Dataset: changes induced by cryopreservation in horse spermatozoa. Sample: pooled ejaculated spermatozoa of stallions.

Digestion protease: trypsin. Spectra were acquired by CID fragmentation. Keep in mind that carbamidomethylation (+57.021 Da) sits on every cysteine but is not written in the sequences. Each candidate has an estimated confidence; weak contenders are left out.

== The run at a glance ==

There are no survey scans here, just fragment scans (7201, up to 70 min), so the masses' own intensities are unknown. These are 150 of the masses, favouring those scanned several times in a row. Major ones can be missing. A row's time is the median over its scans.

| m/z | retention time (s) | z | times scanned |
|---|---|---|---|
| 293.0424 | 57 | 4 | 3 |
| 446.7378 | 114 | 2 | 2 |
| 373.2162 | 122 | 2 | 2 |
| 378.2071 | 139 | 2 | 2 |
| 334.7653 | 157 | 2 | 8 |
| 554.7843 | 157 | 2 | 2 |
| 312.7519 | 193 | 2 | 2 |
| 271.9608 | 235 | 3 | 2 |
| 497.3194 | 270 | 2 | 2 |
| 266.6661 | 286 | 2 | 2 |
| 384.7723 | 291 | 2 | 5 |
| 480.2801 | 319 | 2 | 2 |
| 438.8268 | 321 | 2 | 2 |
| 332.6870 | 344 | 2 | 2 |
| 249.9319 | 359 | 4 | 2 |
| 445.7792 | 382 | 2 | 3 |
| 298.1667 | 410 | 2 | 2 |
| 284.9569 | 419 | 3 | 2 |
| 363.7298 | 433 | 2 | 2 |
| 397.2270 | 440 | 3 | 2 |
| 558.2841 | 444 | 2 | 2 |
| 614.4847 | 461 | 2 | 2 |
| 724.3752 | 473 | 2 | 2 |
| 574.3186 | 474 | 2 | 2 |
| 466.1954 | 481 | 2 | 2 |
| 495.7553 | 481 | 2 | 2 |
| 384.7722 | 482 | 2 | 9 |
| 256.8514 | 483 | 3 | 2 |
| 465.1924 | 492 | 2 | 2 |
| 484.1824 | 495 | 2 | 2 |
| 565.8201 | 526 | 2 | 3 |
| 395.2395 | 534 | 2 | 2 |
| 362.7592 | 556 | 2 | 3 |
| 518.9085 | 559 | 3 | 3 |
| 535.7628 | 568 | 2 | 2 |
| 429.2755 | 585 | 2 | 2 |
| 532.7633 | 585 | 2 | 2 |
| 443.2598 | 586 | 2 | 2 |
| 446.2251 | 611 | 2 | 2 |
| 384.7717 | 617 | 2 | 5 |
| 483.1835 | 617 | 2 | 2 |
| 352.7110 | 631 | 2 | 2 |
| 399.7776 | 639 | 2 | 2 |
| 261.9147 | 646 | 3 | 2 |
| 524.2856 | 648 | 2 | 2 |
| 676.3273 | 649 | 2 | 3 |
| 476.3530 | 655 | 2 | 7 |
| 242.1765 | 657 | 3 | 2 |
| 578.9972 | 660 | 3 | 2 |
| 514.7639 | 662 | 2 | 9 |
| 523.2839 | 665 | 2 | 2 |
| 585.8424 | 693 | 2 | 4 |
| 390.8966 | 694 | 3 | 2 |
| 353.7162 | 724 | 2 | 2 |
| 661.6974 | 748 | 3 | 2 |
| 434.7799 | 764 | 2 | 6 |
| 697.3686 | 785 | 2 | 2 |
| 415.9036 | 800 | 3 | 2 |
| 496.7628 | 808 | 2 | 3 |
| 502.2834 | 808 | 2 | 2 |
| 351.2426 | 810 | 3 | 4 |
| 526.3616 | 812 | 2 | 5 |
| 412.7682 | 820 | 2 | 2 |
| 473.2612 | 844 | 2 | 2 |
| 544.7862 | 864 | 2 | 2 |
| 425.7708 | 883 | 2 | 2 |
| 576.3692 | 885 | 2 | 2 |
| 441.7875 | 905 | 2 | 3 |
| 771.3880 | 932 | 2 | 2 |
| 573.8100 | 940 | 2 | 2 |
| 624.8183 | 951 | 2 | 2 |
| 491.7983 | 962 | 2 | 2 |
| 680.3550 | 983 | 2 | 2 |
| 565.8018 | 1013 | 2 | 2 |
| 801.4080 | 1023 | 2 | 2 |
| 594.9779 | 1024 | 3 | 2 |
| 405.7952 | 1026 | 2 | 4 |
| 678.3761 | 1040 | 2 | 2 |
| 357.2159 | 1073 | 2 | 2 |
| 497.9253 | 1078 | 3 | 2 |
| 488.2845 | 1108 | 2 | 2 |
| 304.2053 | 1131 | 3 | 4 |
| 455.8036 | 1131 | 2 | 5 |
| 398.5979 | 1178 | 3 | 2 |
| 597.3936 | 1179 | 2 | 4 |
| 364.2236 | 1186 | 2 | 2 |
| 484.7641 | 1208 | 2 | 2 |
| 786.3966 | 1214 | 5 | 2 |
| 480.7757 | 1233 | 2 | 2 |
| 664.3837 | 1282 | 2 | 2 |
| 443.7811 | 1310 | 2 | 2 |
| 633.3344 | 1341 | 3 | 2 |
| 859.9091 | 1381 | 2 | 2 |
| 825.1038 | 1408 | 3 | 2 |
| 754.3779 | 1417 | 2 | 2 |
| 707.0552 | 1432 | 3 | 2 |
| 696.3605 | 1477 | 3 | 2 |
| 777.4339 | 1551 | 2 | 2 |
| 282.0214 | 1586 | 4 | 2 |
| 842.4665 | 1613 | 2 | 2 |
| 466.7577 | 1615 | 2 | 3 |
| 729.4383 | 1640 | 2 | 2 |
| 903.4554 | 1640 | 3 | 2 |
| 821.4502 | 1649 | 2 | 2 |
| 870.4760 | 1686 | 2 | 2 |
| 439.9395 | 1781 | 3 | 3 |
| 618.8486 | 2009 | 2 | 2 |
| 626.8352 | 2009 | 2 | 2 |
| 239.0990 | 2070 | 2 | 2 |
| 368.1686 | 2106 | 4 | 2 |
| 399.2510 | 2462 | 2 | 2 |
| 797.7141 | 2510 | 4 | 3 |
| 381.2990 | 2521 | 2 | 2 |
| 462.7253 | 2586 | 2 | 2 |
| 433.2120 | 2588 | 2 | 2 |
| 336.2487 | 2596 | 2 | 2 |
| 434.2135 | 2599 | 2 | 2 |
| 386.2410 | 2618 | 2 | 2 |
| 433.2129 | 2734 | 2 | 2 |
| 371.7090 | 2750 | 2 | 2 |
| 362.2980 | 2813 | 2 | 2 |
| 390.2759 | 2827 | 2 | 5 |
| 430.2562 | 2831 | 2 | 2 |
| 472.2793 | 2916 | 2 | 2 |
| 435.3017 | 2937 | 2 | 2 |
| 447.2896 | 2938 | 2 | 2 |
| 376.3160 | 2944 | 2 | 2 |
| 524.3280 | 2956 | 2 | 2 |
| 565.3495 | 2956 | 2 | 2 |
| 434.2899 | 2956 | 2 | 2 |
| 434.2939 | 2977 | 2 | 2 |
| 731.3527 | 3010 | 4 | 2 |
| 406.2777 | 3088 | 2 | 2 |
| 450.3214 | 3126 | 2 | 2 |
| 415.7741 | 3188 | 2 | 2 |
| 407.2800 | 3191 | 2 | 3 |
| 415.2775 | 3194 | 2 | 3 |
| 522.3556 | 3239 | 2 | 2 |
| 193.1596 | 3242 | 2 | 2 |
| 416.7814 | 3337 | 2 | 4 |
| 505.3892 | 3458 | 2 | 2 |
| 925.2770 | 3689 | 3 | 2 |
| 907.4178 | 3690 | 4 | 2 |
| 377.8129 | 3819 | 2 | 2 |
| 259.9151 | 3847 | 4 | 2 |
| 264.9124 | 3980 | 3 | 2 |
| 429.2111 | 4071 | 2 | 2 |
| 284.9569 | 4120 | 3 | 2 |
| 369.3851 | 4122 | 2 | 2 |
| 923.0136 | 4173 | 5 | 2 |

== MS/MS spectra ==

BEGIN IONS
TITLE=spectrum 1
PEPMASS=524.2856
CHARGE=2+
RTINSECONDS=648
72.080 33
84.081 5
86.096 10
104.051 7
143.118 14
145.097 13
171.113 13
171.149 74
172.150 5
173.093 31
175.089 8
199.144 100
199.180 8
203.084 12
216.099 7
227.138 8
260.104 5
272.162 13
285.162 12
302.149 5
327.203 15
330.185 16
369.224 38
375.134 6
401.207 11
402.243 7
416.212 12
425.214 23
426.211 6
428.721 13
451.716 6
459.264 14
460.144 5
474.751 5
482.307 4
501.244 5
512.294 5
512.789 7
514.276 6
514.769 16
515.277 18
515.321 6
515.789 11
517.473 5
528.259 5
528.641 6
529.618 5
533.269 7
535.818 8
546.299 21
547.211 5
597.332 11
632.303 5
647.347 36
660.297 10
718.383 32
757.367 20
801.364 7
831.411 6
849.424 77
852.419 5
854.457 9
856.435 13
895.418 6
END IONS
Peptide: VVMATSGNLR
ID confidence: firm, 99%
From: Family with sequence similarity 209 member B (LOC100054838, F6TI23)
Identified fragments:
| m/z | ion |
|---|---|
| 72.080 | V immonium |
| 86.096 | L/I immonium |
| 104.051 | M immonium |
| 145.097 | int. AT-CO |
| 171.149 | a2 |
| 173.093 | int. AT |
| 175.089 | int. MA-CO |
| 199.144 | b2 |
| 203.084 | int. MA |
| 330.185 | b3 |
| 402.243 | y3 |
| 416.212 | y8-H2O^2 |
| 425.214 | y8^2 |
| 459.264 | y4 |
| 474.751 | y9^2 |
| 515.277 | p-H2O^2 |
| 546.299 | y5 |
| 647.347 | y6 |
| 718.383 | y7 |
| 831.411 | y8-H2O |
| 849.424 | y8 |

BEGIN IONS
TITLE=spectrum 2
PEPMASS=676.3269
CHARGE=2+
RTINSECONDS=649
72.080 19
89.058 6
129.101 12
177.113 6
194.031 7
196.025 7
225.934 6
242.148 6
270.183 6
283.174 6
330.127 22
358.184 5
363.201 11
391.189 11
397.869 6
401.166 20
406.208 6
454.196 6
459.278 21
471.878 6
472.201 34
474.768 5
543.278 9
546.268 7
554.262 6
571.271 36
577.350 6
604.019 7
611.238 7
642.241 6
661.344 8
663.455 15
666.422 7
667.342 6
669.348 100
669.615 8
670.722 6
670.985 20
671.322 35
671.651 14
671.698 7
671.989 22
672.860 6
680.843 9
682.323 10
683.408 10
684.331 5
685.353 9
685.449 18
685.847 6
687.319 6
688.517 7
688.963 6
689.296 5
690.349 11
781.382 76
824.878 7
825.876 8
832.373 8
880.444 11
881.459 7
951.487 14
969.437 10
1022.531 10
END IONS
Peptide: DDVAAVPDDVHAK
ID confidence: good, 90%
From: Heat shock protein beta-9 (HSPB9, A0A9L0TKD9)
Identified fragments:
| m/z | ion |
|---|---|
| 72.080 | V immonium |
| 129.101 | y1-H2O |
| 242.148 | int. VAA |
| 330.127 | b3 |
| 391.189 | y7^2 |
| 401.166 | b4 |
| 454.196 | b5-H2O |
| 472.201 | b5 |
| 543.278 | a6 |
| 571.271 | b6 |
| 684.331 | y6 |
| 781.382 | y7 |
| 880.444 | y8 |
| 951.487 | y9 |
| 1022.531 | y10 |

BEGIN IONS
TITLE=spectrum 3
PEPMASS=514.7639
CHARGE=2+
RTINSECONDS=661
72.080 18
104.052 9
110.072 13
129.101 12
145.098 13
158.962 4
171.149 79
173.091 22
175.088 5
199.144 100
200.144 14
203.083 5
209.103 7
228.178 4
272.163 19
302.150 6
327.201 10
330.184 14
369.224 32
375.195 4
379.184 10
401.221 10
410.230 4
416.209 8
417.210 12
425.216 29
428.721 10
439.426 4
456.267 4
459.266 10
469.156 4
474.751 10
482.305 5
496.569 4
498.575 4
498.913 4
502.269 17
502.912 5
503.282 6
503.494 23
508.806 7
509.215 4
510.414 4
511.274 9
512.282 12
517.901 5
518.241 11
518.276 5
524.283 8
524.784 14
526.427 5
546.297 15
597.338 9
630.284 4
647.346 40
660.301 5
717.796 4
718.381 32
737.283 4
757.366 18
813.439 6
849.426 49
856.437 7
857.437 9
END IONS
Peptide: TAVCDIPPR
ID confidence: firm, 99%
From: Tubulin beta chain (TUBB4A, A0A3Q2H3R5)
Identified fragments:
| m/z | ion |
|---|---|
| 72.080 | V immonium |
| 145.098 | a2 |
| 173.091 | b2 |
| 272.163 | b3 |
| 369.224 | y3 |
| 379.184 | y6^2 |
| 428.721 | y7^2 |
| 482.305 | y4 |
| 597.338 | y5 |
| 660.301 | b6 |
| 757.366 | b7 |
| 856.437 | y7 |

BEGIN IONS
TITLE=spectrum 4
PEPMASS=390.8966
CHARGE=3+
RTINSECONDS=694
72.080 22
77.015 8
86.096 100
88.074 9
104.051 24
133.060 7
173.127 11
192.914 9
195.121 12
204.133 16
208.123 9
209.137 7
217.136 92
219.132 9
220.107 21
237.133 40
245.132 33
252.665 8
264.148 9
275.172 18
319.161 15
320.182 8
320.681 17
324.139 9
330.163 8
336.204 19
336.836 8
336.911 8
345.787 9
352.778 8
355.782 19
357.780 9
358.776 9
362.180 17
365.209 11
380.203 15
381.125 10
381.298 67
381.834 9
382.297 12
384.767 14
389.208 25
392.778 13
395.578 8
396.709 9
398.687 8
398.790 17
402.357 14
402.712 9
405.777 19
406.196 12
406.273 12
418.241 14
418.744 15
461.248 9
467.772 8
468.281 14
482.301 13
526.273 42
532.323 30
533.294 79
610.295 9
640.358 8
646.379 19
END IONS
Peptide: VHVPVIGGHAGK
ID confidence: firm, 98%
From: Malate dehydrogenase (MDH2, F6TYW4)
Identified fragments:
| m/z | ion |
|---|---|
| 72.080 | V immonium |
| 86.096 | L/I immonium |
| 204.133 | y2 |
| 208.123 | b4-H2O^2 |
| 209.137 | a2 |
| 237.133 | b2 |
| 275.172 | y3 |
| 320.182 | y7^2 |
| 336.204 | b3 |
| 418.241 | y9^2 |
| 467.772 | y10^2 |
| 526.273 | y6 |
| 532.323 | b5 |

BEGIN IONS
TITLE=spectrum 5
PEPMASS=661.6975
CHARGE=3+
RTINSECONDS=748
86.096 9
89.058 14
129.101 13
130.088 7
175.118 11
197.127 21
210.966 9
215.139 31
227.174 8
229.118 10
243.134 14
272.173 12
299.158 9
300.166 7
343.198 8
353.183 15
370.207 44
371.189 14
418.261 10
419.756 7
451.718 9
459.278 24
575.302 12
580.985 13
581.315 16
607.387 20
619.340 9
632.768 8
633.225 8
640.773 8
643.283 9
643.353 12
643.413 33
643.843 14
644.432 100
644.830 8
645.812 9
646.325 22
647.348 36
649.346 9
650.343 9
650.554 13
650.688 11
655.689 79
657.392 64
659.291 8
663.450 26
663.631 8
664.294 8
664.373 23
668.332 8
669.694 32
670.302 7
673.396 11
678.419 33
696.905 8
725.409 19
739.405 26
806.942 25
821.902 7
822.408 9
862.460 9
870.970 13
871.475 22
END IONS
Peptide: EIQYGSNKPVKPPLQER
ID confidence: good, 90%
From: Acrosin (ACR, F6ZRT9)
Identified fragments:
| m/z | ion |
|---|---|
| 86.096 | L/I immonium |
| 175.118 | y1 |
| 215.139 | a2 |
| 243.134 | b2 |
| 343.198 | a3 |
| 353.183 | b3-H2O |
| 370.207 | y6^2 |
| 371.189 | b3 |
| 451.718 | b8-H2O^2 |
| 580.985 | y15^3 |
| 581.315 | y15^3 13C |
| 655.689 | p-H2O^3 |
| 696.905 | y12^2 |
| 725.409 | y13^2 |
| 739.405 | y6 |
| 806.942 | y14^2 |
| 862.460 | y15-NH3^2 |
| 870.970 | y15^2 |
| 871.475 | y15^2 13C |

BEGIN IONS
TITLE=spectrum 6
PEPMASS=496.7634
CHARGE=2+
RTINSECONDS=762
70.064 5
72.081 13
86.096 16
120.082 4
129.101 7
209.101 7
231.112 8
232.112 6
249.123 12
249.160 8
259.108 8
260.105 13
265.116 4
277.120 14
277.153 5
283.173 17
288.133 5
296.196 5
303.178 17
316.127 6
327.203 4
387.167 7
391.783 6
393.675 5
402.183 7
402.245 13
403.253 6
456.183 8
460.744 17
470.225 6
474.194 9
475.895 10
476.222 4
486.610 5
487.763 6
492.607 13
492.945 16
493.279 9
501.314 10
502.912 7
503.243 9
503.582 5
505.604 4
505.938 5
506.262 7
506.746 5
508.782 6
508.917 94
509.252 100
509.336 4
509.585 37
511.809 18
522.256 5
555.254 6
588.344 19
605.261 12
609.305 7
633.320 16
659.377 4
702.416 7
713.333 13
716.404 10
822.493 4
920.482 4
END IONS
Peptide: EFGASVVQR
ID confidence: firm, 99%
From: Actin related protein T2 (ACTRT2, F7DVW3)
Identified fragments:
| m/z | ion |
|---|---|
| 72.081 | V immonium |
| 120.082 | F immonium |
| 249.123 | a2 |
| 259.108 | b2-H2O |
| 277.120 | b2 |
| 303.178 | y2 |
| 316.127 | b3-H2O |
| 327.203 | int. VVQ |
| 387.167 | b4-H2O |
| 402.245 | y3 |
| 474.194 | b5-H2O |
| 487.763 | p-H2O^2 |
| 501.314 | y4 |
| 588.344 | y5 |
| 659.377 | y6 |
| 716.404 | y7 |

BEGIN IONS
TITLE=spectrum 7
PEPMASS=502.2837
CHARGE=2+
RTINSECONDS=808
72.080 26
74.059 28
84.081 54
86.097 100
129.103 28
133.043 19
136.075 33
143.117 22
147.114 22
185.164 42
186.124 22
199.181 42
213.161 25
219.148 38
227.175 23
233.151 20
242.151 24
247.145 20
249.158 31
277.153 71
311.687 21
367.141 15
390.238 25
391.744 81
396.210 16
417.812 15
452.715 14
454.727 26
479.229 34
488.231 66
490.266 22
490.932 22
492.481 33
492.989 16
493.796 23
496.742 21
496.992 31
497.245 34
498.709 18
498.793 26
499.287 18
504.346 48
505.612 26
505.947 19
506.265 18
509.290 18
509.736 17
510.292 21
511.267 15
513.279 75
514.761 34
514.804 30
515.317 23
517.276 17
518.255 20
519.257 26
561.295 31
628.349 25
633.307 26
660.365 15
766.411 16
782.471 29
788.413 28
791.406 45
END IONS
Peptide: VIMVGSGGVGK
ID confidence: good, 90%
From: small monomeric GTPase (RALB, A0A9L0TDR8)
Identified fragments:
| m/z | ion |
|---|---|
| 72.080 | V immonium |
| 84.081 | K-NH3 immonium |
| 86.097 | L/I immonium |
| 129.103 | y1-H2O |
| 147.114 | y1 |
| 185.164 | a2 |
| 186.124 | y2-H2O |
| 213.161 | b2 |
| 396.210 | y9^2 |
| 561.295 | y7 |
| 660.365 | y8 |
| 791.406 | y9 |

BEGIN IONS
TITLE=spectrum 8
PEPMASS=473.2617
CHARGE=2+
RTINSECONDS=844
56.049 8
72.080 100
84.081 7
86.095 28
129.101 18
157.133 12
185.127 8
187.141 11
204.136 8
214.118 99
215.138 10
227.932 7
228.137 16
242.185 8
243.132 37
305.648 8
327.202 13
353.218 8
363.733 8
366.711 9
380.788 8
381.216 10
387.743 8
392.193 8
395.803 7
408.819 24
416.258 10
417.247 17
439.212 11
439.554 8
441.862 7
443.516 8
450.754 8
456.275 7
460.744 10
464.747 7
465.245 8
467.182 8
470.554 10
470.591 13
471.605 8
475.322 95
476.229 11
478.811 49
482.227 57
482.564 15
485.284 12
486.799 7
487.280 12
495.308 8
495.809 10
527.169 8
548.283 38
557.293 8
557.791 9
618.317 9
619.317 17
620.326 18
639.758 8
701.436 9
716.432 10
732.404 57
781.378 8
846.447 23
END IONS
Peptide: VNLAMNVGK
ID confidence: firm, 99%
From: Pyruvate kinase (PKM, A0A3Q2I196)
Identified fragments:
| m/z | ion |
|---|---|
| 72.080 | V immonium |
| 84.081 | K-NH3 immonium |
| 86.095 | L/I immonium |
| 129.101 | y1-H2O |
| 204.136 | y2 |
| 214.118 | b2 |
| 327.202 | b3 |
| 366.711 | y7^2 |
| 381.216 | b4-NH3 |
| 417.247 | y4 |
| 464.747 | p-NH3^2 |
| 465.245 | p-NH3^2 13C |
| 548.283 | y5 |
| 619.317 | y6 |
| 732.404 | y7 |
| 846.447 | y8 |

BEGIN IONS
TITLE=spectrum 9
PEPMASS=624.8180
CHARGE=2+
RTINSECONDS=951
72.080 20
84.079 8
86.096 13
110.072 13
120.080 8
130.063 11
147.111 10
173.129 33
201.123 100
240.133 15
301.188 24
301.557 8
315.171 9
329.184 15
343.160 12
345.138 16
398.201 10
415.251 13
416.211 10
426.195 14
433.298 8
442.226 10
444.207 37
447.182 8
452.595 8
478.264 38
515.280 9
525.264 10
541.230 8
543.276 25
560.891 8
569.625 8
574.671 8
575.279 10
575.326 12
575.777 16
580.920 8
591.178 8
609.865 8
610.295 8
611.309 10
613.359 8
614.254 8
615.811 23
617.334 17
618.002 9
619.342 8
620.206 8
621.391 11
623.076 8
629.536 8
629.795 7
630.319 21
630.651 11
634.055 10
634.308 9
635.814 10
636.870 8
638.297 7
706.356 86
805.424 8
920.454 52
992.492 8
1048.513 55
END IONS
Peptide: VTGADVPMPYAK
ID confidence: firm, 99%
From: Pyruvate dehydrogenase E1 component subunit beta (PDHB, A0A9L0THY9)
Identified fragments:
| m/z | ion |
|---|---|
| 72.080 | V immonium |
| 147.111 | y1 |
| 173.129 | a2 |
| 201.123 | b2 |
| 240.133 | b3-H2O |
| 301.188 | a4 |
| 329.184 | b4 |
| 343.160 | int. GADV |
| 345.138 | int. TGAD |
| 416.211 | a5 |
| 426.195 | b5-H2O |
| 444.207 | b5 |
| 478.264 | y4 |
| 515.280 | a6 |
| 525.264 | b6-H2O |
| 543.276 | b6 |
| 575.279 | y11^2 |
| 615.811 | p-H2O^2 |
| 706.356 | y6 |
| 805.424 | y7 |
| 920.454 | y8 |
| 1048.513 | y10 |

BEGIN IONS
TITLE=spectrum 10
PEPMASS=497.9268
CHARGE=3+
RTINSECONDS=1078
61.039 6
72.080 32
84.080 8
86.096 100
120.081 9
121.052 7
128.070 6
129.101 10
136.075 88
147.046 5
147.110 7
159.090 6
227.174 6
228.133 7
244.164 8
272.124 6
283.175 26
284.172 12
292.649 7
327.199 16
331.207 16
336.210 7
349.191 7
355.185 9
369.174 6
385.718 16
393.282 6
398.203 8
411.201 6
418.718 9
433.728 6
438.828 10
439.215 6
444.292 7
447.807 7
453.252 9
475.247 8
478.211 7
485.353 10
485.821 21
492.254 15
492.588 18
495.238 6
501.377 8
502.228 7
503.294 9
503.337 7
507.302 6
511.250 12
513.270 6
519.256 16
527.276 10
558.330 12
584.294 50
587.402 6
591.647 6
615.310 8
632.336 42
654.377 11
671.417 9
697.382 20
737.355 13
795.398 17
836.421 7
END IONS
Peptide: KFENIYIGWGHK
ID confidence: good, 90%
From: Radial spoke head 6 homolog A (RSPH6A, A0A5F5PIM7)
Identified fragments:
| m/z | ion |
|---|---|
| 84.080 | K-NH3 immonium |
| 86.096 | L/I immonium |
| 120.081 | F immonium |
| 129.101 | y1-H2O |
| 136.075 | Y immonium |
| 159.090 | W immonium |
| 228.133 | int. NI |
| 284.172 | y2 |
| 292.649 | y5^2 |
| 349.191 | y6^2 |
| 398.203 | b6^2 |
| 492.254 | p-NH3^3 |
| 492.588 | p-NH3^3 13C |
| 502.228 | b4-NH3 |
| 519.256 | b4 |
| 527.276 | y4 |
| 584.294 | y5 |
| 615.310 | b5-NH3 |
| 632.336 | b5 |
| 697.382 | y6 |
| 795.398 | b6 |

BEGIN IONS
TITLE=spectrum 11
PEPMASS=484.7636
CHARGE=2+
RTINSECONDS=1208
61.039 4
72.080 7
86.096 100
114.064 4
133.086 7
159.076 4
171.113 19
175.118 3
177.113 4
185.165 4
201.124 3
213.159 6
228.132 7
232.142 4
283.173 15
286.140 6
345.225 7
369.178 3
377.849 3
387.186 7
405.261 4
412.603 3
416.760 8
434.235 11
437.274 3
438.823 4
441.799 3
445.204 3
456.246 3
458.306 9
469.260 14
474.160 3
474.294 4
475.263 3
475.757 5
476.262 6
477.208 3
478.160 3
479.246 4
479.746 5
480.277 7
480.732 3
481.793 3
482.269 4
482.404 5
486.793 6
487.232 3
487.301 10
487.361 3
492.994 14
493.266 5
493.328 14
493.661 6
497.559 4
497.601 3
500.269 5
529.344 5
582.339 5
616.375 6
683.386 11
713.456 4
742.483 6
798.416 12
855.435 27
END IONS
Peptide: IGDTIFFR
ID confidence: firm, 99%
From: NADH-cytochrome b5 reductase (CYB5R2, A0A9L0TM57)
Identified fragments:
| m/z | ion |
|---|---|
| 86.096 | L/I immonium |
| 171.113 | b2 |
| 175.118 | y1 |
| 286.140 | b3 |
| 369.178 | b4-H2O |
| 387.186 | b4 |
| 469.260 | y3 |
| 475.757 | p-H2O^2 |
| 500.269 | b5 |
| 582.339 | y4 |
| 683.386 | y5 |
| 798.416 | y6 |
| 855.435 | y7 |

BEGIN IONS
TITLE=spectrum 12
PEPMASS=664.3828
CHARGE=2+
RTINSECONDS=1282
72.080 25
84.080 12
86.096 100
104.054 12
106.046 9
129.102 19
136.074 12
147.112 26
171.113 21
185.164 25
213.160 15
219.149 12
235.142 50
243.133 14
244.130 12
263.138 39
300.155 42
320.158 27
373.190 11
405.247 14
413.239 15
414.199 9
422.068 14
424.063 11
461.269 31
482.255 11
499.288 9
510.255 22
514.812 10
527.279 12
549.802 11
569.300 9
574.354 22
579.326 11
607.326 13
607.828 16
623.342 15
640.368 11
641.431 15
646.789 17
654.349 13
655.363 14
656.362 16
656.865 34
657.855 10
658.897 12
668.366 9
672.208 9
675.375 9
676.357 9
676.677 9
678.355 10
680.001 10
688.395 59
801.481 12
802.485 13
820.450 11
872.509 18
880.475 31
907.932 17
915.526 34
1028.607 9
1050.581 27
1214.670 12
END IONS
Peptide: LGELNINISNIK
ID confidence: firm, 99%
From: glycerol kinase (GK2, F6UEE0)
Identified fragments:
| m/z | ion |
|---|---|
| 84.080 | K-NH3 immonium |
| 86.096 | L/I immonium |
| 129.102 | y1-H2O |
| 147.112 | y1 |
| 171.113 | b2 |
| 300.155 | b3 |
| 413.239 | b4 |
| 414.199 | int. GELN |
| 461.269 | y4 |
| 499.288 | a5 |
| 510.255 | b5-NH3 |
| 514.812 | y9^2 |
| 527.279 | b5 |
| 574.354 | y5 |
| 579.326 | y10^2 |
| 623.342 | b6-NH3 |
| 640.368 | b6 |
| 688.395 | y6 |
| 801.481 | y7 |
| 915.526 | y8 |
| 1028.607 | y9 |
| 1214.670 | y11 |

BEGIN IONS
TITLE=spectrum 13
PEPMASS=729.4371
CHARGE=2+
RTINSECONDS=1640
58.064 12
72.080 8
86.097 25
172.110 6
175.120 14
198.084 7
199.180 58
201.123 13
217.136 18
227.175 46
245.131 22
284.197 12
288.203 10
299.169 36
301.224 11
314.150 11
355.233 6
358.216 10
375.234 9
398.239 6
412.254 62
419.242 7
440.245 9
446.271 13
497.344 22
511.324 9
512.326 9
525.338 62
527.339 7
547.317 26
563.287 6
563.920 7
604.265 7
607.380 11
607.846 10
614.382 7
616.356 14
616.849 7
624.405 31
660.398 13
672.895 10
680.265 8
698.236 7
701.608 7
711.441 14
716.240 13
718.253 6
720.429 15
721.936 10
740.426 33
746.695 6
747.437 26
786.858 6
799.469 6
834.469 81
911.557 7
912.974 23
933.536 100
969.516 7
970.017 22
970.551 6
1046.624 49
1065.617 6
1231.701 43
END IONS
Peptide: LIGQIVSSITASLR
ID confidence: firm, 99%
From: Tubulin alpha chain (LOC100072403, F6R810)
Identified fragments:
| m/z | ion |
|---|---|
| 72.080 | V immonium |
| 86.097 | L/I immonium |
| 175.120 | y1 |
| 199.180 | a2 |
| 201.123 | int. SI |
| 227.175 | b2 |
| 284.197 | b3 |
| 288.203 | y2 |
| 299.169 | int. IGQ |
| 375.234 | y3 |
| 398.239 | int. GQIV |
| 412.254 | b4 |
| 446.271 | y4 |
| 497.344 | a5 |
| 525.338 | b5 |
| 547.317 | y5 |
| 607.380 | b6-NH3 |
| 607.846 | y12-NH3^2 |
| 616.356 | y12^2 |
| 624.405 | b6 |
| 660.398 | y6 |
| 672.895 | y13^2 |
| 711.441 | b7 |
| 720.429 | p-H2O^2 |
| 747.437 | y7 |
| 834.469 | y8 |
| 911.557 | b9 |
| 933.536 | y9 |
| 1046.624 | y10 |
| 1065.617 | b11-H2O |
| 1231.701 | y12 |

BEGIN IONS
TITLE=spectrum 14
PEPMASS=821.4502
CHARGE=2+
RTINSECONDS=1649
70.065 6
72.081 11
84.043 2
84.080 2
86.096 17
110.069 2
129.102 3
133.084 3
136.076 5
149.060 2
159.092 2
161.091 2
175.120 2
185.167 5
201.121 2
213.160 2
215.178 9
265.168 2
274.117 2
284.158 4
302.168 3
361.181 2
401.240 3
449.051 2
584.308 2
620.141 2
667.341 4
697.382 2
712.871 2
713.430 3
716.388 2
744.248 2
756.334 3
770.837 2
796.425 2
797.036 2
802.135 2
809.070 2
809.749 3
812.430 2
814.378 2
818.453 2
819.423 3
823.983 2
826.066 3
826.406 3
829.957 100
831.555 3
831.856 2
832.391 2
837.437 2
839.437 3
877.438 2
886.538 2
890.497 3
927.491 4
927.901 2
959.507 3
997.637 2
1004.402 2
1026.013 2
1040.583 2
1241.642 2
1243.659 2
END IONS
Peptide: STLVNSLFLTDLYR
ID confidence: good, 90%
From: Septin-type G domain-containing protein (C11H17orf47, A0A5F5PJH6)
Identified fragments:
| m/z | ion |
|---|---|
| 72.081 | V immonium |
| 86.096 | L/I immonium |
| 136.076 | Y immonium |
| 161.091 | a2 |
| 175.120 | y1 |
| 284.158 | b3-H2O |
| 302.168 | b3 |
| 401.240 | b4 |
| 584.308 | b6-H2O |
| 667.341 | y5 |
| 697.382 | b7-H2O |
| 812.430 | p-H2O^2 |
| 927.491 | y7 |
| 1040.583 | y8 |
| 1241.642 | y10 |

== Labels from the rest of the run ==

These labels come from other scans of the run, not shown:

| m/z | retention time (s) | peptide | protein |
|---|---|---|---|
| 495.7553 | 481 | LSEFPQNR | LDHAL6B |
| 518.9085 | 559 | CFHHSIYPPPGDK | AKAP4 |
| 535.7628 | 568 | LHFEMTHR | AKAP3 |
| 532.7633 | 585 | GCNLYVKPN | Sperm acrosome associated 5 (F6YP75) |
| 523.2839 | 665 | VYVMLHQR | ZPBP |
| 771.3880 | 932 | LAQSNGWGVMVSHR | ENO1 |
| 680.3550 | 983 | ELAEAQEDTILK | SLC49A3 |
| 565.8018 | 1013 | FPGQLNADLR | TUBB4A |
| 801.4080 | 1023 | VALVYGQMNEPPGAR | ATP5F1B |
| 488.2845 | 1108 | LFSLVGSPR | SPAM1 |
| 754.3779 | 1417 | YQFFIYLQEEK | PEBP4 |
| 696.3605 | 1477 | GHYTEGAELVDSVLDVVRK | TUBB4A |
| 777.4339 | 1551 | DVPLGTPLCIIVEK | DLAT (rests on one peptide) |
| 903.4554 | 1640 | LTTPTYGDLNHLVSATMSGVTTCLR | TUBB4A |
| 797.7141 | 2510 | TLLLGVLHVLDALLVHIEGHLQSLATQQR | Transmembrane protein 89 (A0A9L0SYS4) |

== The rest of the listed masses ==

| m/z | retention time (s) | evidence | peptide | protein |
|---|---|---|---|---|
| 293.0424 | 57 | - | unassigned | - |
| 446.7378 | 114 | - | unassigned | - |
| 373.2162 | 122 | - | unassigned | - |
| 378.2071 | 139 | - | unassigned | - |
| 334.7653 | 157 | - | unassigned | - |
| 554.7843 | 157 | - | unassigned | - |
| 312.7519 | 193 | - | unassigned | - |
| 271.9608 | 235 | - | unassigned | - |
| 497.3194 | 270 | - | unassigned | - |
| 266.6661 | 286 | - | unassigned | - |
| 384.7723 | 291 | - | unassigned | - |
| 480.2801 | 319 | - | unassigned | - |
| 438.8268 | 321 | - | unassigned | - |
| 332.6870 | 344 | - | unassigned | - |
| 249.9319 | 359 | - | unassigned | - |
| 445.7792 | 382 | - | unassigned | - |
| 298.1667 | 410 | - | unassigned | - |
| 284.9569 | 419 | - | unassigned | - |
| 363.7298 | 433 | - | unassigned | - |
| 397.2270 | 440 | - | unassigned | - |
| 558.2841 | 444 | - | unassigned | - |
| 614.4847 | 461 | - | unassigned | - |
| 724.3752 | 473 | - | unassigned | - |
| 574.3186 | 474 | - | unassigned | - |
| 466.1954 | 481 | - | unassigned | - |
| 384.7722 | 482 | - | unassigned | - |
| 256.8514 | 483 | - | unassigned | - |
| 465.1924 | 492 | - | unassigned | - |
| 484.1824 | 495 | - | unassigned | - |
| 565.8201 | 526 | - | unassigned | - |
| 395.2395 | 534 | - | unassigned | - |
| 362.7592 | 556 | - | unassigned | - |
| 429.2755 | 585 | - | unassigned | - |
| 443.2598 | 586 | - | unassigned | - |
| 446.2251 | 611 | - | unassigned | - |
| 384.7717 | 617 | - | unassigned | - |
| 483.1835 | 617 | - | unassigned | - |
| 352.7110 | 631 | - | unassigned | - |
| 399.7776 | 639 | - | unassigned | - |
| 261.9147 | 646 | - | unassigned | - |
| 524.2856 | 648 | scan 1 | VVMATSGNLR | Family with sequence similarity 209 member B (F6TI23) |
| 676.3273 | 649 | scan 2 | DDVAAVPDDVHAK | HSPB9 |
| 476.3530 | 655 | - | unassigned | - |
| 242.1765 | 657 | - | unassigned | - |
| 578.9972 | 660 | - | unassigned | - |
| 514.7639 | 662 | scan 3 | TAVCDIPPR | TUBB4A |
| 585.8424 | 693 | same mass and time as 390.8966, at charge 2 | VHVPVIGGHAGK | MDH2 |
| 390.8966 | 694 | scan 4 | VHVPVIGGHAGK | MDH2 |
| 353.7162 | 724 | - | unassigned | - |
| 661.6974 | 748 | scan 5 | EIQYGSNKPVKPPLQER | ACR |
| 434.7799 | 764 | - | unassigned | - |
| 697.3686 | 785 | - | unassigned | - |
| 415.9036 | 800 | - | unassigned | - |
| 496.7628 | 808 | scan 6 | EFGASVVQR | ACTRT2 |
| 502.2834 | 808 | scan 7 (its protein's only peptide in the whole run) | VIMVGSGGVGK | RALB (rests on one peptide) |
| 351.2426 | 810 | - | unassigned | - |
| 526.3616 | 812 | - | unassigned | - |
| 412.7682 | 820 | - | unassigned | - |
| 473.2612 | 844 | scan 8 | VNLAMNVGK | PKM |
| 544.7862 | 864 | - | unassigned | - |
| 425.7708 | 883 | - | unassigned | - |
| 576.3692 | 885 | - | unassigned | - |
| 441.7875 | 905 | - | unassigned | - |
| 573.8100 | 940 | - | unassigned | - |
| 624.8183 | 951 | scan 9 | VTGADVPMPYAK | PDHB |
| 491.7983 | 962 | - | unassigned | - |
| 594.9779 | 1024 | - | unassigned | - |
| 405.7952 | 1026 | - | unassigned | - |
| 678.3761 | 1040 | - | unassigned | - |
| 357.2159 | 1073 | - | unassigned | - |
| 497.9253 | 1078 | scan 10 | KFENIYIGWGHK | RSPH6A |
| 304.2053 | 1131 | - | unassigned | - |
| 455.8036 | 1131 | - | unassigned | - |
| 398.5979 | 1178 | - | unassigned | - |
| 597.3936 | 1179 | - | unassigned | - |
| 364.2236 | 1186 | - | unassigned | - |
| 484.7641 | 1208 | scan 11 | IGDTIFFR | CYB5R2 |
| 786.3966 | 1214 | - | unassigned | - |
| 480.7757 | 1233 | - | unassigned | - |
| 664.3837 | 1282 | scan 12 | LGELNINISNIK | GK2 |
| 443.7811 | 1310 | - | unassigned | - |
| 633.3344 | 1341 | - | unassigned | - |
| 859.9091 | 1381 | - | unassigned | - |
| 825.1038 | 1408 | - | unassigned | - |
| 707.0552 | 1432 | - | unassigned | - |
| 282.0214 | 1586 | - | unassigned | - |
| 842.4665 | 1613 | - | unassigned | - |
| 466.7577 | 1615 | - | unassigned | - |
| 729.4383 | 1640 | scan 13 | LIGQIVSSITASLR | Tubulin alpha chain (F6R810) |
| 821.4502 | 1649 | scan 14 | STLVNSLFLTDLYR | C11H17orf47 |
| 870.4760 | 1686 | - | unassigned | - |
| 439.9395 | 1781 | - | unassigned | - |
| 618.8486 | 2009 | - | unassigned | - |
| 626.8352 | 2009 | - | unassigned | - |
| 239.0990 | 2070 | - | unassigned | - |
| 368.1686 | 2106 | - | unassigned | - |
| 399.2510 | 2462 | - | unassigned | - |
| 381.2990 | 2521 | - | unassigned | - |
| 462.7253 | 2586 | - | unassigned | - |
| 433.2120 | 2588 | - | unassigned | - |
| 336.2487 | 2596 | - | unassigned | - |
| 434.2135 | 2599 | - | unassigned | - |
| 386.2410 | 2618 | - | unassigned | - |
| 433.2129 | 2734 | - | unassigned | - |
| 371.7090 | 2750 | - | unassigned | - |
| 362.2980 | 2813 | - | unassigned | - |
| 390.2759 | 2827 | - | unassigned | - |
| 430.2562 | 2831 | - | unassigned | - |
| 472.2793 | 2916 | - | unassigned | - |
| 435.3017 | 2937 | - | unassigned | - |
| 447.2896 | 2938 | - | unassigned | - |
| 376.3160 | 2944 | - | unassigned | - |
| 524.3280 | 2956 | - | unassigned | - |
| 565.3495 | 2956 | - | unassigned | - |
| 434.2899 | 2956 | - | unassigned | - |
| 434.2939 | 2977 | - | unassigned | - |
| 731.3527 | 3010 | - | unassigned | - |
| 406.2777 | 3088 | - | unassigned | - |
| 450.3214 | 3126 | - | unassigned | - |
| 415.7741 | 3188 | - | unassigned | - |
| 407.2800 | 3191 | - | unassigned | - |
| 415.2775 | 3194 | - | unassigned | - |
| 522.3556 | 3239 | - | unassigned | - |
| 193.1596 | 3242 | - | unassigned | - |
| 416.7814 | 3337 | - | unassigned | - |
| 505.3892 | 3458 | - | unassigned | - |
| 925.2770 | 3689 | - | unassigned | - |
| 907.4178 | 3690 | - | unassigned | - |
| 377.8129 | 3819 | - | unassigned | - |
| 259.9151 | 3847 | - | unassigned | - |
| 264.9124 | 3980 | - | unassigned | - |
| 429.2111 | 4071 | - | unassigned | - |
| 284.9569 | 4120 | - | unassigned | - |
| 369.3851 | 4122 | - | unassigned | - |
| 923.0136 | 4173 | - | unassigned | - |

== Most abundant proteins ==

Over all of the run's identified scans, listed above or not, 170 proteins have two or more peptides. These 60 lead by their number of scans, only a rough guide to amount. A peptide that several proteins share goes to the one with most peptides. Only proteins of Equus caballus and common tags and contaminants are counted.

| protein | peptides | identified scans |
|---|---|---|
| Tubulin beta chain (TUBB4A, A0A3Q2H3R5) | 25 | 42 |
| Tubulin alpha chain (LOC100072403, F6R810) | 24 | 32 |
| ATP synthase subunit alpha (ATP5F1A, F6XUJ2) | 25 | 29 |
| A-kinase anchoring protein 4 (AKAP4, F6Y5Z4) | 21 | 27 |
| phosphopyruvate hydratase (ENO1, A0A3Q2IEM4) | 21 | 27 |
| hexokinase (HK1, A0A5F5PLX4) | 26 | 26 |
| ATP synthase subunit beta (ATP5F1B, F6U187) | 17 | 21 |
| A-kinase anchoring protein 3 (AKAP3, A0A3Q2HIA1) | 17 | 19 |
| Aconitate hydratase, mitochondrial (ACO2, A0A9L0RDF4) | 17 | 19 |
| Zona pellucida binding protein (ZPBP, A0A3Q2GWC0) | 14 | 19 |
| Acrosin (ACR, F6ZRT9) | 14 | 17 |
| L-amino-acid oxidase (IL4I1, A0A5F5PJ15) | 15 | 16 |
| Saccharopine dehydrogenase-like oxidoreductase (SCCPDH, F6VHF2) | 14 | 15 |
| Malate dehydrogenase (MDH2, F6TYW4) | 14 | 15 |
| 60 kDa heat shock protein, mitochondrial (HSPD1, A0A9L0S8L8) | 13 | 15 |
| Acrosin-binding protein (ACRBP, A0A9L0R2I4) | 11 | 15 |
| RAB2A, member RAS oncogene family (RAB2A, A0A9L0T9H4) | 13 | 14 |
| Glyceraldehyde-3-phosphate dehydrogenase (GAPDHS, A0A3Q2LU41) | 12 | 14 |
| Pyruvate kinase (PKM, A0A3Q2I196) | 13 | 13 |
| ADP/ATP translocase (SLC25A31, F7DPW3) | 12 | 13 |
| LRRC37A/B like protein 1 C-terminal domain-containing protein (LOC100063851, A0A9L0T5T2) | 11 | 13 |
| Peroxiredoxin-5 (A0A9L0TGT9) | 11 | 13 |
| glycerol kinase (GK2, F6UEE0) | 12 | 12 |
| Golgi associated RAB2B interactor family member 3 (GARIN3, A0A9L0SY79) | 11 | 12 |
| Dihydrolipoyl dehydrogenase (DLD, F6U3F1) | 11 | 12 |
| Pyruvate dehydrogenase E1 component subunit beta (PDHB, A0A9L0THY9) | 11 | 11 |
| Isoaspartyl peptidase/L-asparaginase (ASRGL1, F6R089) | 11 | 11 |
| 4-aminobutyrate aminotransferase, mitochondrial (ABAT, A0A5F5PIM6) | 10 | 11 |
| Seminal plasma protein HSP-1 (P81121) | 8 | 11 |
| Glutathione S-transferase (A0A9L0SB09) | 10 | 10 |
| Cytochrome b-c1 complex subunit 2, mitochondrial (K9K4B9) | 9 | 10 |
| L-lactate dehydrogenase (LDHAL6B, A0A9L0SXS2) | 9 | 10 |
| Sperm equatorial segment protein 1 (SPESP1, A0A3Q2HFA8) | 9 | 10 |
| Sperm acrosome associated 9 (SPACA9, F6V308) | 7 | 10 |
| Pyruvate dehydrogenase E1 component subunit alpha (PDHA2, A0A5F5PZG6) | 9 | 9 |
| cAMP-dependent protein kinase type II-alpha regulatory subunit (PRKAR2A, A0A3Q2GUY5) | 9 | 9 |
| Actin related protein T3 (ACTRT3, A0A3Q2HJJ5) | 9 | 9 |
| Mitochondria-eating protein (SPATA18, A0A3Q2GWW7) | 8 | 9 |
| Sperm acrosome associated 1 (SPACA1, A0A9L0SUM9) | 7 | 9 |
| IQ domain-containing protein N (A0A9L0S995) | 8 | 8 |
| Heat shock-related 70 kDa protein 2 (HSPA2, A0A3Q2HZW1) | 8 | 8 |
| Solute carrier family 2, facilitated glucose transporter member 3 (SLC2A3, A0A9L0RYT5) | 8 | 8 |
| cAMP-dependent protein kinase type I-alpha regulatory subunit (PRKAR1A, A0A9L0TGY4) | 8 | 8 |
| Actin related protein T2 (ACTRT2, F7DVW3) | 8 | 8 |
| Dynein axonemal heavy chain 17 (DNAH17, A0A9L0RG33) | 8 | 8 |
| Outer dense fiber protein 2 (ODF2, A0A3Q2H439) | 7 | 8 |
| Chromosome 5 C1orf56 homolog (A0A9L0SLJ4) | 7 | 8 |
| Actin-like protein 7A (ACTL7A, F6R304) | 7 | 8 |
| Rhophilin associated tail protein 1 (ROPN1, F6VE27) | 6 | 8 |
| Aldehyde dehydrogenase, mitochondrial (ALDH2, P12762) | 7 | 7 |
| Transitional endoplasmic reticulum ATPase (VCP, A0A3Q2HWP9) | 7 | 7 |
| Izumo sperm-oocyte fusion 1 (IZUMO1, A0A3Q2KUM8) | 7 | 7 |
| L-lactate dehydrogenase (LDHC, A0A5F5PIH4) | 7 | 7 |
| Heat shock 70 kDa protein 1-like (HSPA1L, F7D7T6) | 7 | 7 |
| Glucose-6-phosphate isomerase (GPI, A0A9L0SXU9) | 6 | 7 |
| IZUMO family member 4 (IZUMO4, F6XSJ6) | 6 | 7 |
| Acrosomal vesicle protein 1 (ACRV1, A0A3Q2I040) | 6 | 7 |
| Phosphoglycerate mutase (PGAM2, A0A9L0SBP2) | 6 | 7 |
| Peroxiredoxin-6 (PRDX6, F7AXI9) | 5 | 7 |
| Phosphoglycerate kinase 2 (PGK2, Q8MIF7) | 6 | 6 |